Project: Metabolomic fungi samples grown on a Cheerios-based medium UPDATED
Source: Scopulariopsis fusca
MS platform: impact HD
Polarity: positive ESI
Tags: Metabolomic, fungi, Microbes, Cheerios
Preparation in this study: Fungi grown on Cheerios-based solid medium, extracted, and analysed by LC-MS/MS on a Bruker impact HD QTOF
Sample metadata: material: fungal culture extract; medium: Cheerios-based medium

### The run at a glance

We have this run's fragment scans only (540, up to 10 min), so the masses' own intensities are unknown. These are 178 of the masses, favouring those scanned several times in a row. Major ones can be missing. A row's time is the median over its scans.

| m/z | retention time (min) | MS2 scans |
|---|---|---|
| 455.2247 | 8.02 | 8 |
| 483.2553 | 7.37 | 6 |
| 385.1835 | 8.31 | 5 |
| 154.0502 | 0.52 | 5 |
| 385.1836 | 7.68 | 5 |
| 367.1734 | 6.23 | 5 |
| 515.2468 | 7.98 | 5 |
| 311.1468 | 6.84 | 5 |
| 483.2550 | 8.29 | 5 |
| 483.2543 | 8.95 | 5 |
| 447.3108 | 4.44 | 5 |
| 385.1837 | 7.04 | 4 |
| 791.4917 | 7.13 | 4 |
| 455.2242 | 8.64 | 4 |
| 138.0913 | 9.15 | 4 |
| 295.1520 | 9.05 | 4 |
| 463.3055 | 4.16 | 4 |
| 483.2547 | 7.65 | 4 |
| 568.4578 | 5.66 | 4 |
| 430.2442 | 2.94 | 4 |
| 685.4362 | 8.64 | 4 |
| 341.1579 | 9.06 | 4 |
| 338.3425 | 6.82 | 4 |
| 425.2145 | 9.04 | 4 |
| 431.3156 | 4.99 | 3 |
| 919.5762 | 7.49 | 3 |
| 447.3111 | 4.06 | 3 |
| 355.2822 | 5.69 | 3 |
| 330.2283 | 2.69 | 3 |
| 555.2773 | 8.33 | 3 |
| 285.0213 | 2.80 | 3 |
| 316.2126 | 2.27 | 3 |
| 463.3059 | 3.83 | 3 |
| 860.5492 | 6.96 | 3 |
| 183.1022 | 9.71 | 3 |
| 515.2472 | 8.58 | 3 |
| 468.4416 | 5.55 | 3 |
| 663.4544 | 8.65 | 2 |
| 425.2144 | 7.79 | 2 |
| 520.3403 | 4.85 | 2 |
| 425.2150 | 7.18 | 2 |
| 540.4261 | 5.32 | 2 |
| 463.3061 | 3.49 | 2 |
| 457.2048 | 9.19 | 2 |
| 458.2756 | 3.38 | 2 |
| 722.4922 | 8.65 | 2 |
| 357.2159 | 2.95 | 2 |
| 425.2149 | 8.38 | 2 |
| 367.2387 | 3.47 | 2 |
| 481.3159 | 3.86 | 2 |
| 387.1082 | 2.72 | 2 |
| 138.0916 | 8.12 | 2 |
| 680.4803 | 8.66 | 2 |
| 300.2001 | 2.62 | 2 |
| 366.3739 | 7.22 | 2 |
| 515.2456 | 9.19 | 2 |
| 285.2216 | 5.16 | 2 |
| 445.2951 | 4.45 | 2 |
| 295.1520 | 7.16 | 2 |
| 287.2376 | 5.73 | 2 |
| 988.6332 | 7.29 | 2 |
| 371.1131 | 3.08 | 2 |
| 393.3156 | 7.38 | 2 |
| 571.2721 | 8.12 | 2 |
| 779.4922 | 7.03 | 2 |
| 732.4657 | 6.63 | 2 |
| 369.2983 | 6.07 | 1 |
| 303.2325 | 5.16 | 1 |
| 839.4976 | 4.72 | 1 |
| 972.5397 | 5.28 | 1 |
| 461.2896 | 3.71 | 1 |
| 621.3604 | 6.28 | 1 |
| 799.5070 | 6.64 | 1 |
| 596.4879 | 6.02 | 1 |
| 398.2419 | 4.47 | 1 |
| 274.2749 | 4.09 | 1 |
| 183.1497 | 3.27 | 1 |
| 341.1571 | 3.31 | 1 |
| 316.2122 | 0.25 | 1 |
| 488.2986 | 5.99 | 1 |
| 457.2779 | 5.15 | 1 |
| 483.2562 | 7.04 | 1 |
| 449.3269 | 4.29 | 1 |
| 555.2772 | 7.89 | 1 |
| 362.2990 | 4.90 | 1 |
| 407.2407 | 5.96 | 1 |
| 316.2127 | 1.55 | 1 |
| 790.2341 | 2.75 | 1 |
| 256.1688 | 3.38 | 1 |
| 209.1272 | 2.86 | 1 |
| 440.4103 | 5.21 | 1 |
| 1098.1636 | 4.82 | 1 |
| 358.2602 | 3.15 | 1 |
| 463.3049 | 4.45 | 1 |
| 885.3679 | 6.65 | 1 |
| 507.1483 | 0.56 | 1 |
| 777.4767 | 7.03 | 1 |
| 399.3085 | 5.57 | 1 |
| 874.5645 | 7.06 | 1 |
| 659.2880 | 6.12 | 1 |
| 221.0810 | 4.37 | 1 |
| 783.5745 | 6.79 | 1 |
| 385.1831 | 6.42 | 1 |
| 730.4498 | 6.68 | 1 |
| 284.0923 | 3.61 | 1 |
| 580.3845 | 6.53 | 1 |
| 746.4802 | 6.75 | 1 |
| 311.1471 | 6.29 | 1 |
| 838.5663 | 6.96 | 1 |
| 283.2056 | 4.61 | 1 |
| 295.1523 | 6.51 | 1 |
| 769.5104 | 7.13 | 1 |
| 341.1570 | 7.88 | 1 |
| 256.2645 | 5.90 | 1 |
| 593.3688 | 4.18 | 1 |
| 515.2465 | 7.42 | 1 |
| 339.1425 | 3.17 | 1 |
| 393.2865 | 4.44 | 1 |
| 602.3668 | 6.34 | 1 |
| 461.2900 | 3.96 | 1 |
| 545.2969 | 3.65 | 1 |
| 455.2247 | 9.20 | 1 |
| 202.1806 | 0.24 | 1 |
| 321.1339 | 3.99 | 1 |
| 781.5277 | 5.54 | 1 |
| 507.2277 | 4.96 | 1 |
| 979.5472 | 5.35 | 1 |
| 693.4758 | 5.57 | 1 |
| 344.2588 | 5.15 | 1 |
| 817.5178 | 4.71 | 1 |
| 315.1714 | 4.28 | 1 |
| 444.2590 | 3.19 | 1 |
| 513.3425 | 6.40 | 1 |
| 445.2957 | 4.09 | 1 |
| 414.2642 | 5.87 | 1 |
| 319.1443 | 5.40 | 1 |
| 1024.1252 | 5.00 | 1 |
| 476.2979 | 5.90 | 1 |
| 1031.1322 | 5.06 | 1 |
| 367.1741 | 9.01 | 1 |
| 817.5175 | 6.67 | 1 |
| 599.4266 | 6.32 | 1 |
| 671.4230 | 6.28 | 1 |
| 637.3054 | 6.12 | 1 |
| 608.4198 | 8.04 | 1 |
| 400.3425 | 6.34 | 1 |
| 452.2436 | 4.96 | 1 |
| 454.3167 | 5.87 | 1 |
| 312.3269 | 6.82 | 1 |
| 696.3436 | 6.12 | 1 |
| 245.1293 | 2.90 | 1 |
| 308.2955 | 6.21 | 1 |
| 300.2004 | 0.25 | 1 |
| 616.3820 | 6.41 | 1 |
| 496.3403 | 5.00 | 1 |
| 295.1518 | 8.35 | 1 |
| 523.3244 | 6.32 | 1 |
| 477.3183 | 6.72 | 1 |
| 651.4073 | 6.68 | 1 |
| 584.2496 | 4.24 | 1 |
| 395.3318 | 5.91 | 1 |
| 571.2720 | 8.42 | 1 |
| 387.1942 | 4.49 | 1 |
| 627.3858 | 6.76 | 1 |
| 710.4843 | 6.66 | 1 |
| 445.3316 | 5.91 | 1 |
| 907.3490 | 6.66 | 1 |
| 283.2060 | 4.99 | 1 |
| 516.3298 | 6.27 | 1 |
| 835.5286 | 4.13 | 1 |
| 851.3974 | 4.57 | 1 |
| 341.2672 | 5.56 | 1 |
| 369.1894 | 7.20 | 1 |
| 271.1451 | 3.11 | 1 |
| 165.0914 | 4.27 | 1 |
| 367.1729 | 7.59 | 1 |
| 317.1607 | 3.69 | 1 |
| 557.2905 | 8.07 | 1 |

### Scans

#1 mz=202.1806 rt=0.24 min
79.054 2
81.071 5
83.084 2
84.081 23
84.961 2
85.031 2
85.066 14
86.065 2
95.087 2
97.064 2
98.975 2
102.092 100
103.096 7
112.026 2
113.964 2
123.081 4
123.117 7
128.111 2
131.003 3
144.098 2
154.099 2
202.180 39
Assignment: Neutral formula C11H23NO2 ([M+H]+); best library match 4-Hydroxy-1-(2-hydroxyethyl)-2,2,6,6-tetramethylpiperidine, SMILES CC1(C)CC(O)CC(C)(C)N1CCO.
Annotated peaks:
  84.081: C5H10N+ tetrahydropyridinium (piperidine type)
  85.066: C5H9O+ loss of C6H15NO
  95.087: C7H11+
  102.092: C5H12NO+ loss of C6H12O
  123.117: C9H15+
  202.180: precursor

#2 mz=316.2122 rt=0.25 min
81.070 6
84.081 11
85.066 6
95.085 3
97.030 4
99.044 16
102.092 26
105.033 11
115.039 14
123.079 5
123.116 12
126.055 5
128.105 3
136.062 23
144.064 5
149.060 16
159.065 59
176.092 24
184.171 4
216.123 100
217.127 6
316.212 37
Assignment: [M+H]+ of C16H29NO5; a weak lead is COC(=O)CCC(=O)OCCN1C(C)(C)CC(O)CC1(C)C or something close to it. Confidence 0.52.
Structure candidates for C16H29NO5 [M+H]+, most likely first:
  0.37 COC(=O)CCC(=O)OCCN1C(C)(C)CC(O)CC1(C)C
  0.06 C=C(CC(=O)OC)OOCCN1C(C)(C)CC(O)CC1(C)C
  0.03 COC(=O)CCC(=O)OCCN1C(C)(C)CCC(O)C1(C)C
  0.54 other
Annotated peaks:
  81.070: C6H9+
  84.081: C5H10N+
  85.066: C5H9O+
  99.044: C5H7O2+
  102.092: C5H12NO+
  105.033: C7H5O+
  115.039: C5H7O3+
  123.116: C9H15+ loss of C7H15NO5
  126.055: C6H8NO2+ loss of C10H22O3
  149.060: C9H9O2+
  159.065: C7H11O4+ loss of C9H19NO
  176.092: C7H14NO4+ loss of C9H16O
  216.123: C10H18NO4+ loss of C6H12O
  316.212: precursor

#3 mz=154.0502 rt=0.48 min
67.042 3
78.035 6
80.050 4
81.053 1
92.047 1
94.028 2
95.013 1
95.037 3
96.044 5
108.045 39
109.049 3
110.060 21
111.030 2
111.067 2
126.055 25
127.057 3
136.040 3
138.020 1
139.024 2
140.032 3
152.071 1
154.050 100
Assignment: C7H8NO3+; most likely C7H7NO3 as [M+H]+. No structure assigned. Confidence 0.99. Likely class: Pyridines and derivatives.
Structure candidates for C7H7NO3 [M+H]+, most likely first:
  0.19 1-Methyl-6-oxo-1,6-dihydropyridine-3-carboxylic acid, Cn1cc(C(=O)O)ccc1=O
  0.81 other
Annotated peaks:
  78.035: C5H4N+ loss of C2H4O3
  80.050: C5H6N+ loss of C2H2O3
  94.028: C5H4NO+ loss of C2H4O2
  96.044: C5H6NO+ loss of C2H2O2
  108.045: C6H6NO+ loss of CH2O2
  110.060: C6H8NO+ loss of CO2
  126.055: C6H8NO2+ loss of CO
  136.040: C7H6NO2+ loss of H2O
  154.050: precursor

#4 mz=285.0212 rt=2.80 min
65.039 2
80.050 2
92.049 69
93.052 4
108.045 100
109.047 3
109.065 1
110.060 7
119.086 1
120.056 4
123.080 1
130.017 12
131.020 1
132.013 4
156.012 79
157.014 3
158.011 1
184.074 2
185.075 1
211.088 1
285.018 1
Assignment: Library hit: Sulfachloropyridazine; C10H9ClN4O2S; [M+H]+; Nc1ccc(S(=O)(=O)Nc2ccc(Cl)nn2)cc1. Class: Benzene and substituted derivatives.
Annotated peaks:
  65.039: C5H5+
  80.050: C5H6N+
  92.049: C6H6N+ (*c1ccc(N)cc1)
  108.045: C6H6NO+ loss of C4H4ClN3OS
  110.060: C6H8NO+ loss of C4H2ClN3OS
  120.056: C6H6N3+ loss of C4H4ClNO2S
  130.017: C4H5ClN3+ (*Nc1ccc(Cl)nn1)
  156.012: C6H6NO2S+ (*S(=O)(=O)c1ccc(N)cc1)
  285.018: precursor

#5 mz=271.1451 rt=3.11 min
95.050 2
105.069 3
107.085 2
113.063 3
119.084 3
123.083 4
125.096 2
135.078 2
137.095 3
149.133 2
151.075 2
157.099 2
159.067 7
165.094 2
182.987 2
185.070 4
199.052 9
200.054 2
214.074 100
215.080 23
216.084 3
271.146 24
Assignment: Tentative: Quinolactacin A (C16H18N2O2, [M+H]+), CCC(C)C1NC(=O)c2c1n(C)c1ccccc1c2=O, or a close isomer. (Organoheterocyclic compounds > Quinolines and derivatives).
Annotated peaks:
  185.070: C11H9N2O+ loss of C5H10O
  199.052: C11H7N2O2+ loss of C5H12
  214.074: C12H10N2O2+•
  271.146: precursor

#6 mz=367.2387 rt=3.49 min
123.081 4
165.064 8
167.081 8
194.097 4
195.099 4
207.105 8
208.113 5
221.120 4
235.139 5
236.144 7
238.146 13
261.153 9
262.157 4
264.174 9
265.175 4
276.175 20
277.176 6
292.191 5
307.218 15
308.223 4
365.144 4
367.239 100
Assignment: [M+H]+ of C23H30N2O2. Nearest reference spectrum Fumigaclavine C, C=CC(C)(C)c1[nH]c2cccc3c2c1CC1C3C(OC(C)=O)C(C)CN1C; the fit is partial, so an isomer is as likely. Compound class: Ergoline and derivatives.
Annotated peaks:
  194.097: C14H12N+ loss of C9H19NO2
  207.105: C15H13N+•
  208.113: C15H14N+ loss of C8H17NO2
  221.120: C16H15N+•
  236.144: C17H18N+ loss of C6H13NO2
  238.146: C16H18N2+•
  261.153: C19H19N+•
  264.174: C19H22N+ loss of C4H9NO2
  276.175: C20H22N+ loss of C3H9NO2
  307.218: C21H27N2+ loss of C2H4O2
  367.239: precursor

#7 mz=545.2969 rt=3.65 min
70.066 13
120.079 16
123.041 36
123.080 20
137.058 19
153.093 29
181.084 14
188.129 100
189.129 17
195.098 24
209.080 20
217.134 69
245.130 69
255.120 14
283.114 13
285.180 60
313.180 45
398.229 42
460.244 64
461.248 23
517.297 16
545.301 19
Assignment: [M+H]+ of C28H40N4O7; a weak lead is Koshidacin B, CC1(C)NC(=O)C(CCCCCC(=O)C(O)CO)NC(=O)C2CCCN2C(=O)C(Cc2ccccc2)NC1=O or something close to it. Confidence 0.55. Likely class: Carboxylic acids and derivatives.
Annotated peaks:
  70.066: C4H8N+
  188.129: C9H18NO3+
  195.098: C6H15N2O5+
  217.134: C13H17N2O+
  245.130: C14H17N2O2+
  255.120: C8H19N2O7+
  283.114: C21H15O+
  285.180: C14H25N2O4+
  313.180: C20H25O3+
  398.229: C19H32N3O6+ loss of C9H9NO
  460.244: C24H34N3O6+ loss of C4H7NO
  545.301: precursor

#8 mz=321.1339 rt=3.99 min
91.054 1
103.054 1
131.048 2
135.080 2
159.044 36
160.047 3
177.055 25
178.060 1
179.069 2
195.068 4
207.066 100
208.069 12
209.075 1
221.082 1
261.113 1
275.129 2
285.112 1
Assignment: Putatively mycophenolic acid (C17H20O6, [M+H]+): COc1c(C)c2c(c(O)c1CC=C(C)CCC(=O)O)C(=O)OC2. Class: Organoheterocyclic compounds > Isocoumarans.
Annotated peaks:
  103.054: C8H7+
  135.080: C9H11O+ loss of C8H10O5
  159.044: C10H7O2+ loss of C7H14O4
  177.055: C10H9O3+ loss of C7H12O3
  207.066: C11H11O4+ (*Cc1c(O)c2c(c(C)c1OC)COC2=O)
  221.082: C12H13O4+ loss of C5H8O2

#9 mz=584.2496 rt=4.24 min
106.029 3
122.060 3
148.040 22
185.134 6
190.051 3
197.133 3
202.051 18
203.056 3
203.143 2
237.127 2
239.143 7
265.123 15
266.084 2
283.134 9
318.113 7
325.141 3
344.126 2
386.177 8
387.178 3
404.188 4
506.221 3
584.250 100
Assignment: Level 2: Pyripyropene A | C31H37NO10 | [M+H]+ | CC(=O)OCC1(C)C(OC(C)=O)CCC2(C)C1CC(OC(C)=O)C1(C)Oc3cc(-c4cccnc4)oc(=O)c3C(O)C21. Class: Lipids and lipid-like molecules / Steroids and steroid derivatives.
Annotated peaks:
  106.029: C6H4NO+
  122.060: C7H8NO+
  148.040: C8H6NO2+
  185.134: C14H17+
  190.051: C10H8NO3+
  197.133: C15H17+
  202.051: C11H8NO3+
  203.143: C14H19O+
  237.127: C17H17O+
  239.143: C17H19O+
  265.123: C18H17O2+
  283.134: C18H19O3+
  318.113: C20H16NO3+
  344.126: C19H20O6+•
  386.177: C25H24NO3+ loss of C6H14O7
  404.188: C25H26NO4+ loss of C6H12O6
  506.221: C29H32NO7+ loss of C2H6O3
  584.250: precursor

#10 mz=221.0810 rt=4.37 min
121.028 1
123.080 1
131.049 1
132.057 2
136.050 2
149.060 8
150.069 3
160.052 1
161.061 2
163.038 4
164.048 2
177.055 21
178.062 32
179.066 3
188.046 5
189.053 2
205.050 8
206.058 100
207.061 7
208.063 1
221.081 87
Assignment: C12H12O4, [M+H]+: Eugenitin or an isomer (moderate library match). COc1cc2oc(C)cc(=O)c2c(O)c1C. Class: Benzopyrans.
Annotated peaks:
  149.060: C9H9O2+ loss of C3H4O2
  161.061: C10H9O2+ loss of C2H4O2
  177.055: C10H9O3+ loss of C2H4O
  178.062: C10H10O3+•
  205.050: C11H9O4+ loss of CH4
  206.058: C11H10O4+•
  221.081: precursor

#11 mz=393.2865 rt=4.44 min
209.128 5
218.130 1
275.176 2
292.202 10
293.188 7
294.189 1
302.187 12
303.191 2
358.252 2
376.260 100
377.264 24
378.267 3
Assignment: Tentatively CC(C)(C)C(=O)Nc1cc(NC(=O)C(C)(C)C)cc(NC(=O)C(C)(C)C)c1 (C21H33N3O3, [M+NH4]+). Confidence 0.67. Likely class: Benzene and substituted derivatives.
Structure candidates for C21H33N3O3 [M+NH4]+, most likely first:
  0.67 CC(C)(C)C(=O)Nc1cc(NC(=O)C(C)(C)C)cc(NC(=O)C(C)(C)C)c1
  0.05 N-[3,5-bis(2-methylbutanoylamino)phenyl]-2-methylbutanamide, CCC(C)C(=O)Nc1cc(NC(=O)C(C)CC)cc(NC(=O)C(C)CC)c1
  0.28 other
Annotated peaks:
  209.128: C11H17N2O2+ loss of C10H20N2O
  292.202: C16H26N3O2+ loss of C5H11NO
  293.188: C16H25N2O3+ loss of C5H12N2
  302.187: C19H26O3+•
  376.260: C21H34N3O3+ loss of NH3

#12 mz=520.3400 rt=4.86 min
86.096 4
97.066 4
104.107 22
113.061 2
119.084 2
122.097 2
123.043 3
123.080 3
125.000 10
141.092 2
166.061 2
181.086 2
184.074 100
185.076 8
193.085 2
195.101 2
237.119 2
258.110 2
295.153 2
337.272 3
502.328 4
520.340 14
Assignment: Level 3: LPC 18:2 | C26H50NO7P | [M+H]+.
Annotated peaks:
  86.096: C5H12N+
  104.107: C5H14NO+
  125.000: C2H6O4P+
  184.074: C5H15NO4P+
  520.340: precursor

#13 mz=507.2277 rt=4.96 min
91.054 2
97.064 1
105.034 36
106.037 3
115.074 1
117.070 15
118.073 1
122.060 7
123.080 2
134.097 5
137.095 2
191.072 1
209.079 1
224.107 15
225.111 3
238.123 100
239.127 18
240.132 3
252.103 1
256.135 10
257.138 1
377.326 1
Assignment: [M+H]+, C32H30N2O4, O=C(NC(COC(=O)C(Cc1ccccc1)NC(=O)c1ccccc1)Cc1ccccc1)c1ccccc1, Asperphenamate [level 2]. Belongs to Organic acids and derivatives / Carboxylic acids and derivatives.
Annotated peaks:
  105.034: C7H5O+ benzoyl
  117.070: C9H9+
  122.060: C7H8NO+ (*NC(=O)c1ccccc1)
  134.097: C9H12N+
  224.107: C15H14NO+ (*C(Cc1ccccc1)NC(=O)c1ccccc1)
  238.123: C16H16NO+ (*CC(Cc1ccccc1)NC(=O)c1ccccc1)
  252.103: C16H14NO2+
  256.135: C16H18NO2+

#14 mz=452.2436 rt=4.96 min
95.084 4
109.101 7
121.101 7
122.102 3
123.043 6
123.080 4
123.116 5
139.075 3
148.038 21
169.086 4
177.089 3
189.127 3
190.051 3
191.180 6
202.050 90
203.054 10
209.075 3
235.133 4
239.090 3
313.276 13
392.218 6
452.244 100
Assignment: Tentatively GERI-BP001, CC(=O)OC1CCC2(C)C3Cc4c(cc(-c5cccnc5)oc4=O)OC3(C)CCC2C1(C)C (C27H33NO5, [M+H]+). Confidence 0.60.
Structure candidates for C27H33NO5 [M+H]+, most likely first:
  0.60 GERI-BP001, CC(=O)OC1CCC2(C)C3Cc4c(cc(-c5cccnc5)oc4=O)OC3(C)CCC2C1(C)C
  0.04 COC(=O)C1CCC2(C)C3Cc4c(cc(-c5cccnc5)oc4=O)OC3(C)CCC2C1(C)C
  0.36 other
Annotated peaks:
  109.101: C8H13+
  121.101: C9H13+
  123.116: C9H15+
  148.038: C8H6NO2+
  191.180: C14H23+
  202.050: C11H8NO3+
  235.133: C14H19O3+
  452.244: precursor

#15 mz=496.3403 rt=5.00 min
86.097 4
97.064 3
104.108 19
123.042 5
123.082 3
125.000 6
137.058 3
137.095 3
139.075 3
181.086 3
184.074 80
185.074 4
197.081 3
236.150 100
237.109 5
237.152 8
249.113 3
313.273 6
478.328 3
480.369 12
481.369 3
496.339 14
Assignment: Lipid: LPC 16:0 (C24H50NO7P, [M+H]+).
Annotated peaks:
  86.097: C5H12N+
  104.108: C5H14NO+
  125.000: C2H6O4P+
  184.074: C5H15NO4P+
  313.273: C19H37O3+ loss of C5H14NO4P
  496.339: precursor

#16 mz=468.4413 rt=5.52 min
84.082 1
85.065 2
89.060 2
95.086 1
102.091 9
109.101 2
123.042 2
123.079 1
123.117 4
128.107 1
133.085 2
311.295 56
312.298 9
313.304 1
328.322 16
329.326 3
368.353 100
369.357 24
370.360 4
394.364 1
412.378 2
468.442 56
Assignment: [M+H]+ of C29H57NO3; a weak lead is CCCCCCCCCCCCCCCCCC(=O)OCCN1C(C)(C)CC(O)CC1(C)C or something close to it. Confidence 0.63. Likely class: Fatty Acyls.
Annotated peaks:
  102.091: C5H12NO+
  311.295: C20H39O2+ loss of C9H19NO
  328.322: C20H42NO2+ loss of C9H16O
  368.353: C23H46NO2+ loss of C6H12O
  468.442: precursor

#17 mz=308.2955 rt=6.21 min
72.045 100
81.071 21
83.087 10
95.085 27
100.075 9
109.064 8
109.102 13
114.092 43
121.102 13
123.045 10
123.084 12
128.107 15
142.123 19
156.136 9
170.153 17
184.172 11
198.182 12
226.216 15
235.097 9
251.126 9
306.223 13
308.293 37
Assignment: A weak lead: FA 18:2 amide of dimethylamine, C20H37NO, [M+H]+. Confidence 0.56.
Annotated peaks:
  72.045: C3H6NO+
  81.071: C6H9+
  83.087: C6H11+
  95.085: C7H11+
  100.075: C5H10NO+
  109.064: C7H9O+ loss of C13H29N
  109.102: C8H13+ loss of C12H25NO
  114.092: C6H12NO+ loss of C14H26
  121.102: C9H13+ loss of C11H25NO
  128.107: C7H14NO+ loss of C13H24
  142.123: C8H16NO+ loss of C12H22
  226.216: C14H28NO+ loss of C6H10
  308.293: precursor

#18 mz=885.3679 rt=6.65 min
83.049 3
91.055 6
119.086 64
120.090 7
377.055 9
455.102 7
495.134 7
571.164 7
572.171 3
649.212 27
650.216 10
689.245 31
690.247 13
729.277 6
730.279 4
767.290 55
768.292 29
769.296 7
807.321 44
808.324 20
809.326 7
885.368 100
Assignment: Tentatively CC(C)(c1ccccc1)c1ccc(OP2(=O)OCC3(CO2)COP(=O)(Oc2ccc(C(C)(C)c4ccccc4)cc2C(C)(C)c2ccccc2)OC3)c(C(C)(C)c2ccccc2)c1 (C53H58O8P2, [M+H]+). Confidence 0.55.
Structure candidates for C53H58O8P2 [M+H]+, most likely first:
  0.55 CC(C)(c1ccccc1)c1ccc(OP2(=O)OCC3(CO2)COP(=O)(Oc2ccc(C(C)(C)c4ccccc4)cc2C(C)(C)c2ccccc2)OC3)c(C(C)(C)c2ccccc2)c1
  0.45 other
Annotated peaks:
  83.049: C5H7O+
  91.055: C7H7+
  119.086: C9H11+
  729.277: C41H47O8P2+ loss of C12H12
  807.321: C47H53O8P2+ loss of C6H6
  885.368: precursor

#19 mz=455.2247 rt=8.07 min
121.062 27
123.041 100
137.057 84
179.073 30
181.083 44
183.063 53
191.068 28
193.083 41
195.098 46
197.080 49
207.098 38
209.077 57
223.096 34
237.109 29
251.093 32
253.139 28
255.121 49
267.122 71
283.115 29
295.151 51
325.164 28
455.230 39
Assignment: C21H36NaO9+; most likely C21H36O9 as [M+Na]+. No structure assigned. A better scan would help confirm this. Confidence 0.78.
Annotated peaks:
  121.062: C6H10NaO+
  183.063: C7H12NaO4+
  191.068: C9H12NaO3+
  193.083: C9H14NaO3+
  207.098: C10H16NaO3+
  223.096: C12H15O4+
  255.121: C11H20NaO5+
  283.115: C12H20NaO6+ loss of C9H16O3
  295.151: C14H24NaO5+ loss of C7H12O4
  455.230: precursor

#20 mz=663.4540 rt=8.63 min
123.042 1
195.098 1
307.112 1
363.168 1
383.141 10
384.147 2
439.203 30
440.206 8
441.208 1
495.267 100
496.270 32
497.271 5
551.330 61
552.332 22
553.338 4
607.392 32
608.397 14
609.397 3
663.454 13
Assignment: Neutral formula C42H63O4P ([M+H]+); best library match Tris(2,4-di-tert-butylphenyl)phosphate, SMILES CC(C)(C)c1ccc(OP(=O)(Oc2ccc(C(C)(C)C)cc2C(C)(C)C)Oc2ccc(C(C)(C)C)cc2C(C)(C)C)c(C(C)(C)C)c1. Compound class: Organic phosphoric acids and derivatives.
Annotated peaks:
  383.141: C22H24O4P+
  439.203: C26H32O4P+
  495.267: C30H40O4P+ loss of C12H24
  551.330: C34H48O4P+ loss of C8H16
  607.392: C38H56O4P+ loss of C4H8
  663.454: precursor

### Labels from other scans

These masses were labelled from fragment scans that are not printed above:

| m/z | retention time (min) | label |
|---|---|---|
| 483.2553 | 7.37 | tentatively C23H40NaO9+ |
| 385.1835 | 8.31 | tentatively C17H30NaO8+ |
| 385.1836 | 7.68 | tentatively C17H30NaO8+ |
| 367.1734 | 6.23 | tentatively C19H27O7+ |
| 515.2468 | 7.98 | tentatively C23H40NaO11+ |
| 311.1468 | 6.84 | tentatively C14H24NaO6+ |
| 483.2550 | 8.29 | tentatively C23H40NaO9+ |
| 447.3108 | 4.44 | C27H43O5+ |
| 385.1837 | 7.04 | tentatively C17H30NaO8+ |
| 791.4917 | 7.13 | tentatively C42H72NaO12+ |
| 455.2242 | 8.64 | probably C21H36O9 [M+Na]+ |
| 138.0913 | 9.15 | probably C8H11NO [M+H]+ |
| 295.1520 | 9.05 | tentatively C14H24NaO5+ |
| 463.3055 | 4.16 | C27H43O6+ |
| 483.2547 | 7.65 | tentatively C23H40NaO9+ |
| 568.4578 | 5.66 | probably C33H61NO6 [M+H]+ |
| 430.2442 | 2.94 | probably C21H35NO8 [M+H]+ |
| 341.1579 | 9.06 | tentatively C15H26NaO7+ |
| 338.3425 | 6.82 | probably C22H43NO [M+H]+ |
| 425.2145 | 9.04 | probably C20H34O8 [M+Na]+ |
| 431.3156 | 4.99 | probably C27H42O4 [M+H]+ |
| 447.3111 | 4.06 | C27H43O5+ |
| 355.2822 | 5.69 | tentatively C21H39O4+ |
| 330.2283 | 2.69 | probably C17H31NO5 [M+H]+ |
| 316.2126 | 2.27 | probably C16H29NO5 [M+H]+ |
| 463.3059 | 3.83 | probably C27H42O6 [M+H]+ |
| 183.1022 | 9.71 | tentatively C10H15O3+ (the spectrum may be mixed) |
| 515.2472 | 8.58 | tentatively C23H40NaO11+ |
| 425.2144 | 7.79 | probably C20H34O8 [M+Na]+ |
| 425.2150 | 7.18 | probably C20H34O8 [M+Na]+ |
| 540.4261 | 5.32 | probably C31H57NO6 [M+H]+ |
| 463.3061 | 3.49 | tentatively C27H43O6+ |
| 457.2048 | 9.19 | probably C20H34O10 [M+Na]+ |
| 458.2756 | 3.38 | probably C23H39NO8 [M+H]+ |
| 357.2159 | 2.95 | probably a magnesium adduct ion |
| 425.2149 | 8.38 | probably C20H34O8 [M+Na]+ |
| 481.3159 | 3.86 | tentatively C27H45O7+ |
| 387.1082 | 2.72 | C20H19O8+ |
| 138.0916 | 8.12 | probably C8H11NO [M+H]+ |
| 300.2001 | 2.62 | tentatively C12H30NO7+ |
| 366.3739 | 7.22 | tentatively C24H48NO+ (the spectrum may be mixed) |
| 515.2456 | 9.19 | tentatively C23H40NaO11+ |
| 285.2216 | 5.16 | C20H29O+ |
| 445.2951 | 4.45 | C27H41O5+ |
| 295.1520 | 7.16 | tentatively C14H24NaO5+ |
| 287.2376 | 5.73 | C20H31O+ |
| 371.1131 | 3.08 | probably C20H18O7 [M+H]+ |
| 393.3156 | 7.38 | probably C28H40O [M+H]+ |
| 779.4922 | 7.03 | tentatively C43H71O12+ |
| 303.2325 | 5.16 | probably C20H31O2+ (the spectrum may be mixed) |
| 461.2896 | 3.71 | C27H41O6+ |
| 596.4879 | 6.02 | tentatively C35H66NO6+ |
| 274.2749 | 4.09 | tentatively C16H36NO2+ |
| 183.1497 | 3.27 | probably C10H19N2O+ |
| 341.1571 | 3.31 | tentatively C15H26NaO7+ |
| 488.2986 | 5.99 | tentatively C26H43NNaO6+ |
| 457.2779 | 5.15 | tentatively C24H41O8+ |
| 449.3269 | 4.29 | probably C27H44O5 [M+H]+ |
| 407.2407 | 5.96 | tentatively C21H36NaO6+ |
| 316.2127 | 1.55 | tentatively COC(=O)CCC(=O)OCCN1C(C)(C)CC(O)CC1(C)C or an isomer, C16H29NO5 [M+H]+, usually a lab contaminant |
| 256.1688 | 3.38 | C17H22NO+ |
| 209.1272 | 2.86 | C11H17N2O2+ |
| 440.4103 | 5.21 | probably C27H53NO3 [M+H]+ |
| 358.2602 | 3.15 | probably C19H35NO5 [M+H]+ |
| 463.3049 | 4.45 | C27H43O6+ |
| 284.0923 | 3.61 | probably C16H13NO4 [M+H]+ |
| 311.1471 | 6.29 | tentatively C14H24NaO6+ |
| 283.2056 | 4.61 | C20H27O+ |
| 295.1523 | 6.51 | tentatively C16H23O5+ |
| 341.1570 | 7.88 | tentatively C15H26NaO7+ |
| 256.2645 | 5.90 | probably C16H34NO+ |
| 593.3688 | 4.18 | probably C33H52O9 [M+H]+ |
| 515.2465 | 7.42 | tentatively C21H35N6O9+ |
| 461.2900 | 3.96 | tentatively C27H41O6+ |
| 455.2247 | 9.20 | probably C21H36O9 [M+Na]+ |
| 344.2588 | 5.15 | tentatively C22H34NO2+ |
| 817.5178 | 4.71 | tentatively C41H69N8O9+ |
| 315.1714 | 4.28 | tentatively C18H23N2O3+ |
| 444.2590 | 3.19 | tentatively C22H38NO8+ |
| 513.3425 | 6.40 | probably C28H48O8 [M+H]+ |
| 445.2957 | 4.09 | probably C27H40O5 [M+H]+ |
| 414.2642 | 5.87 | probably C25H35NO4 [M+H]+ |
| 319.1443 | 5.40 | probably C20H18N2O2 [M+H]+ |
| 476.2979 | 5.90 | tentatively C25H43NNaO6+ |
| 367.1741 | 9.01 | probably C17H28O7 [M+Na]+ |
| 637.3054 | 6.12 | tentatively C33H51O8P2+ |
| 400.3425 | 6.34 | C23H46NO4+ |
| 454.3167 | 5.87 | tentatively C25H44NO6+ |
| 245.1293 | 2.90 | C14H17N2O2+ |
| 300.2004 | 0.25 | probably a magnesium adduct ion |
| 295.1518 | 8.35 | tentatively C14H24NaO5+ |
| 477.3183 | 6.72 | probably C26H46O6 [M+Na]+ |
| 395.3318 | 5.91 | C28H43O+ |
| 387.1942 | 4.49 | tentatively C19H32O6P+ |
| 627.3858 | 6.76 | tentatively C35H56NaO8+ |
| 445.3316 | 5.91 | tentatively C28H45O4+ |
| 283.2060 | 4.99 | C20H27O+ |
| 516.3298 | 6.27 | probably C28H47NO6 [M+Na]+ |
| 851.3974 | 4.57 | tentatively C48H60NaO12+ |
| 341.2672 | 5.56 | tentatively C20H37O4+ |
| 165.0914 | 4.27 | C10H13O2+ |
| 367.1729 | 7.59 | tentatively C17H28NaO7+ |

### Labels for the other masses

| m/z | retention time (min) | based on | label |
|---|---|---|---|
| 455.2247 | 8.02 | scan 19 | probably C21H36O9 [M+Na]+ |
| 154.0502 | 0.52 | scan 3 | probably C7H7NO3 [M+H]+ |
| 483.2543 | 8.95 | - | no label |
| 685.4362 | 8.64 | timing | probably [M+Na]+ of the molecule that gives 663.4544 (putatively Tris(2,4-di-tert-butylphenyl)phosphate), usually a lab contaminant |
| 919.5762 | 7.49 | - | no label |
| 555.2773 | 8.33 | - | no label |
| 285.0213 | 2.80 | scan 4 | putatively Sulfachloropyridazine, C10H9ClN4O2S [M+H]+, often an added standard |
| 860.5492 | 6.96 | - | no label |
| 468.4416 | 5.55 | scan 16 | tentatively CCCCCCCCCCCCCCCCCC(=O)OCCN1C(C)(C)CC(O)CC1(C)C or an isomer, C29H57NO3 [M+H]+, usually a lab contaminant |
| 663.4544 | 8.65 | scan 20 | putatively Tris(2,4-di-tert-butylphenyl)phosphate, C42H63O4P [M+H]+, usually a lab contaminant |
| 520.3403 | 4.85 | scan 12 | LPC 18:2, C26H50NO7P [M+H]+ |
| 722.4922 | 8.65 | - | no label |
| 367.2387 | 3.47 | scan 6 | tentatively Fumigaclavine C or an isomer, C23H30N2O2 [M+H]+ |
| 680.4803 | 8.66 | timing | probably [M+NH4]+ of the molecule that gives 663.4544 (putatively Tris(2,4-di-tert-butylphenyl)phosphate), usually a lab contaminant |
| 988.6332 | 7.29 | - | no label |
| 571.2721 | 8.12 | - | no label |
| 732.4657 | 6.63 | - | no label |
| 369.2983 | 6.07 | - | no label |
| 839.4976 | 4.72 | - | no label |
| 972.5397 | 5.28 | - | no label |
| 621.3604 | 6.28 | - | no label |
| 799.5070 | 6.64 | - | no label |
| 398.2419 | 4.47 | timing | probably [M+Na]+ of the molecule that gives 393.2865 (C21H33N3O3), usually a lab contaminant |
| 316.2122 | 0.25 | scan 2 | tentatively COC(=O)CCC(=O)OCCN1C(C)(C)CC(O)CC1(C)C or an isomer, C16H29NO5 [M+H]+, usually a lab contaminant |
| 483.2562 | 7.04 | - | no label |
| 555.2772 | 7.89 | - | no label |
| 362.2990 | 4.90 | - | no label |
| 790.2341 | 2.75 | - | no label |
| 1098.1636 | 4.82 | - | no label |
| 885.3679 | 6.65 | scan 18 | tentatively CC(C)(c1ccccc1)c1ccc(OP2(=O)OCC3(CO2)COP(=O)(Oc2ccc(C(C)(C)c4ccccc4)cc2C(C)(C)c2ccccc2)OC3)c(C(C)(C)c2ccccc2)c1, C53H58O8P2 [M+H]+, usually a lab contaminant |
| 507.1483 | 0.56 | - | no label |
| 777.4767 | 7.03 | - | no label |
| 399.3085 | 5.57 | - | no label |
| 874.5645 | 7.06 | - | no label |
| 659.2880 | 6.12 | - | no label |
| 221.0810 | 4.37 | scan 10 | tentatively Eugenitin or an isomer, C12H12O4 [M+H]+ |
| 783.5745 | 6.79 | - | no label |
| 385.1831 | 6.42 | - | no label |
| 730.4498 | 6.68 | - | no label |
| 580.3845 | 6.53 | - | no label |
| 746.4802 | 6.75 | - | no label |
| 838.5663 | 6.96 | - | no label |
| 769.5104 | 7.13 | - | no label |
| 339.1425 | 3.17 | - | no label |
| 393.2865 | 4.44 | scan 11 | tentatively CC(C)(C)C(=O)Nc1cc(NC(=O)C(C)(C)C)cc(NC(=O)C(C)(C)C)c1, C21H33N3O3 [M+NH4]+, usually a lab contaminant |
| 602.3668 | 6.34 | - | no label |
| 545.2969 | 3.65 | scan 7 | tentatively Koshidacin B or an isomer, C28H40N4O7 [M+H]+ |
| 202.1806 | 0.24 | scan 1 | putatively 4-Hydroxy-1-(2-hydroxyethyl)-2,2,6,6-tetramethylpiperidine, C11H23NO2 [M+H]+, usually a lab contaminant |
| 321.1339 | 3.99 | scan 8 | putatively mycophenolic acid, C17H20O6 [M+H]+ |
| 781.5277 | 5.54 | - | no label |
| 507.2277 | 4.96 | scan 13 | putatively Asperphenamate, C32H30N2O4 [M+H]+ |
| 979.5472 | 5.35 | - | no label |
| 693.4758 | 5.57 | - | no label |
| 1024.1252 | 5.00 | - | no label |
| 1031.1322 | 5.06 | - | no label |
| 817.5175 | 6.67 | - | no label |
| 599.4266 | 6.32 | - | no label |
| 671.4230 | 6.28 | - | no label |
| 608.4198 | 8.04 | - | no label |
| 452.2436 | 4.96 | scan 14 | tentatively GERI-BP001, C27H33NO5 [M+H]+ |
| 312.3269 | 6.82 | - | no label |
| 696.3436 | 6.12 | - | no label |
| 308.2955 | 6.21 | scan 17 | tentatively FA 18:2 amide of dimethylamine, C20H37NO [M+H]+ |
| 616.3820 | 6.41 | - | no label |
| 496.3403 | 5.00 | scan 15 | LPC 16:0, C24H50NO7P [M+H]+ |
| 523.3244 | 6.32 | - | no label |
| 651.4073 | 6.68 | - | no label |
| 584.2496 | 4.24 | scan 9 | putatively Pyripyropene A, C31H37NO10 [M+H]+ |
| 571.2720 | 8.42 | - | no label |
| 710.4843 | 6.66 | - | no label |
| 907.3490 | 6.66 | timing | probably [M+Na]+ of the molecule that gives 885.3679 (C53H58O8P2), usually a lab contaminant |
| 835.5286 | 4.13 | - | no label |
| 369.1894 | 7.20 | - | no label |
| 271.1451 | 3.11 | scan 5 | tentatively Quinolactacin A or an isomer, C16H18N2O2 [M+H]+ |
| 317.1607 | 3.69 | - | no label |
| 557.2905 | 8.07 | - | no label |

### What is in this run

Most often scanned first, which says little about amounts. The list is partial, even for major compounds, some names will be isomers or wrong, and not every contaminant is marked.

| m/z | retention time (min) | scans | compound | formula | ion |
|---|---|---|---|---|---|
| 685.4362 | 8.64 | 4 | putatively Tris(2,4-di-tert-butylphenyl)phosphate, usually a lab contaminant | C42H63O4P | probably [M+Na]+ |
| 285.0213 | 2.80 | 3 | putatively Sulfachloropyridazine, often an added standard | C10H9ClN4O2S | [M+H]+ |
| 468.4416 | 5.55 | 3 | tentatively CCCCCCCCCCCCCCCCCC(=O)OCCN1C(C)(C)CC(O)CC1(C)C or an isomer, usually a lab contaminant | C29H57NO3 | [M+H]+ |
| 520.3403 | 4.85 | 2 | LPC 18:2 | C26H50NO7P | [M+H]+ |
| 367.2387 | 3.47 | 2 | tentatively Fumigaclavine C or an isomer | C23H30N2O2 | [M+H]+ |
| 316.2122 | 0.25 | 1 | tentatively COC(=O)CCC(=O)OCCN1C(C)(C)CC(O)CC1(C)C or an isomer, usually a lab contaminant | C16H29NO5 | [M+H]+ |
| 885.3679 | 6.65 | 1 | tentatively CC(C)(c1ccccc1)c1ccc(OP2(=O)OCC3(CO2)COP(=O)(Oc2ccc(C(C)(C)c4ccccc4)cc2C(C)(C)c2ccccc2)OC3)c(C(C)(C)c2ccccc2)c1, usually a lab contaminant | C53H58O8P2 | [M+H]+ |
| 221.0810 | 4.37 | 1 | tentatively Eugenitin or an isomer | C12H12O4 | [M+H]+ |
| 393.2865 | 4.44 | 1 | tentatively CC(C)(C)C(=O)Nc1cc(NC(=O)C(C)(C)C)cc(NC(=O)C(C)(C)C)c1, usually a lab contaminant | C21H33N3O3 | [M+NH4]+ |
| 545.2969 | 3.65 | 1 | tentatively Koshidacin B or an isomer | C28H40N4O7 | [M+H]+ |
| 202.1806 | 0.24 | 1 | putatively 4-Hydroxy-1-(2-hydroxyethyl)-2,2,6,6-tetramethylpiperidine, usually a lab contaminant | C11H23NO2 | [M+H]+ |
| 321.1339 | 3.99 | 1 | putatively mycophenolic acid | C17H20O6 | [M+H]+ |
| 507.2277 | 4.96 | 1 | putatively Asperphenamate | C32H30N2O4 | [M+H]+ |
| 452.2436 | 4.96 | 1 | tentatively GERI-BP001 | C27H33NO5 | [M+H]+ |
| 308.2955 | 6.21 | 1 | tentatively FA 18:2 amide of dimethylamine | C20H37NO | [M+H]+ |
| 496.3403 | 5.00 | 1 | LPC 16:0 | C24H50NO7P | [M+H]+ |
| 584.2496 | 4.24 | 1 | putatively Pyripyropene A | C31H37NO10 | [M+H]+ |
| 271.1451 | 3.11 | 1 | tentatively Quinolactacin A or an isomer | C16H18N2O2 | [M+H]+ |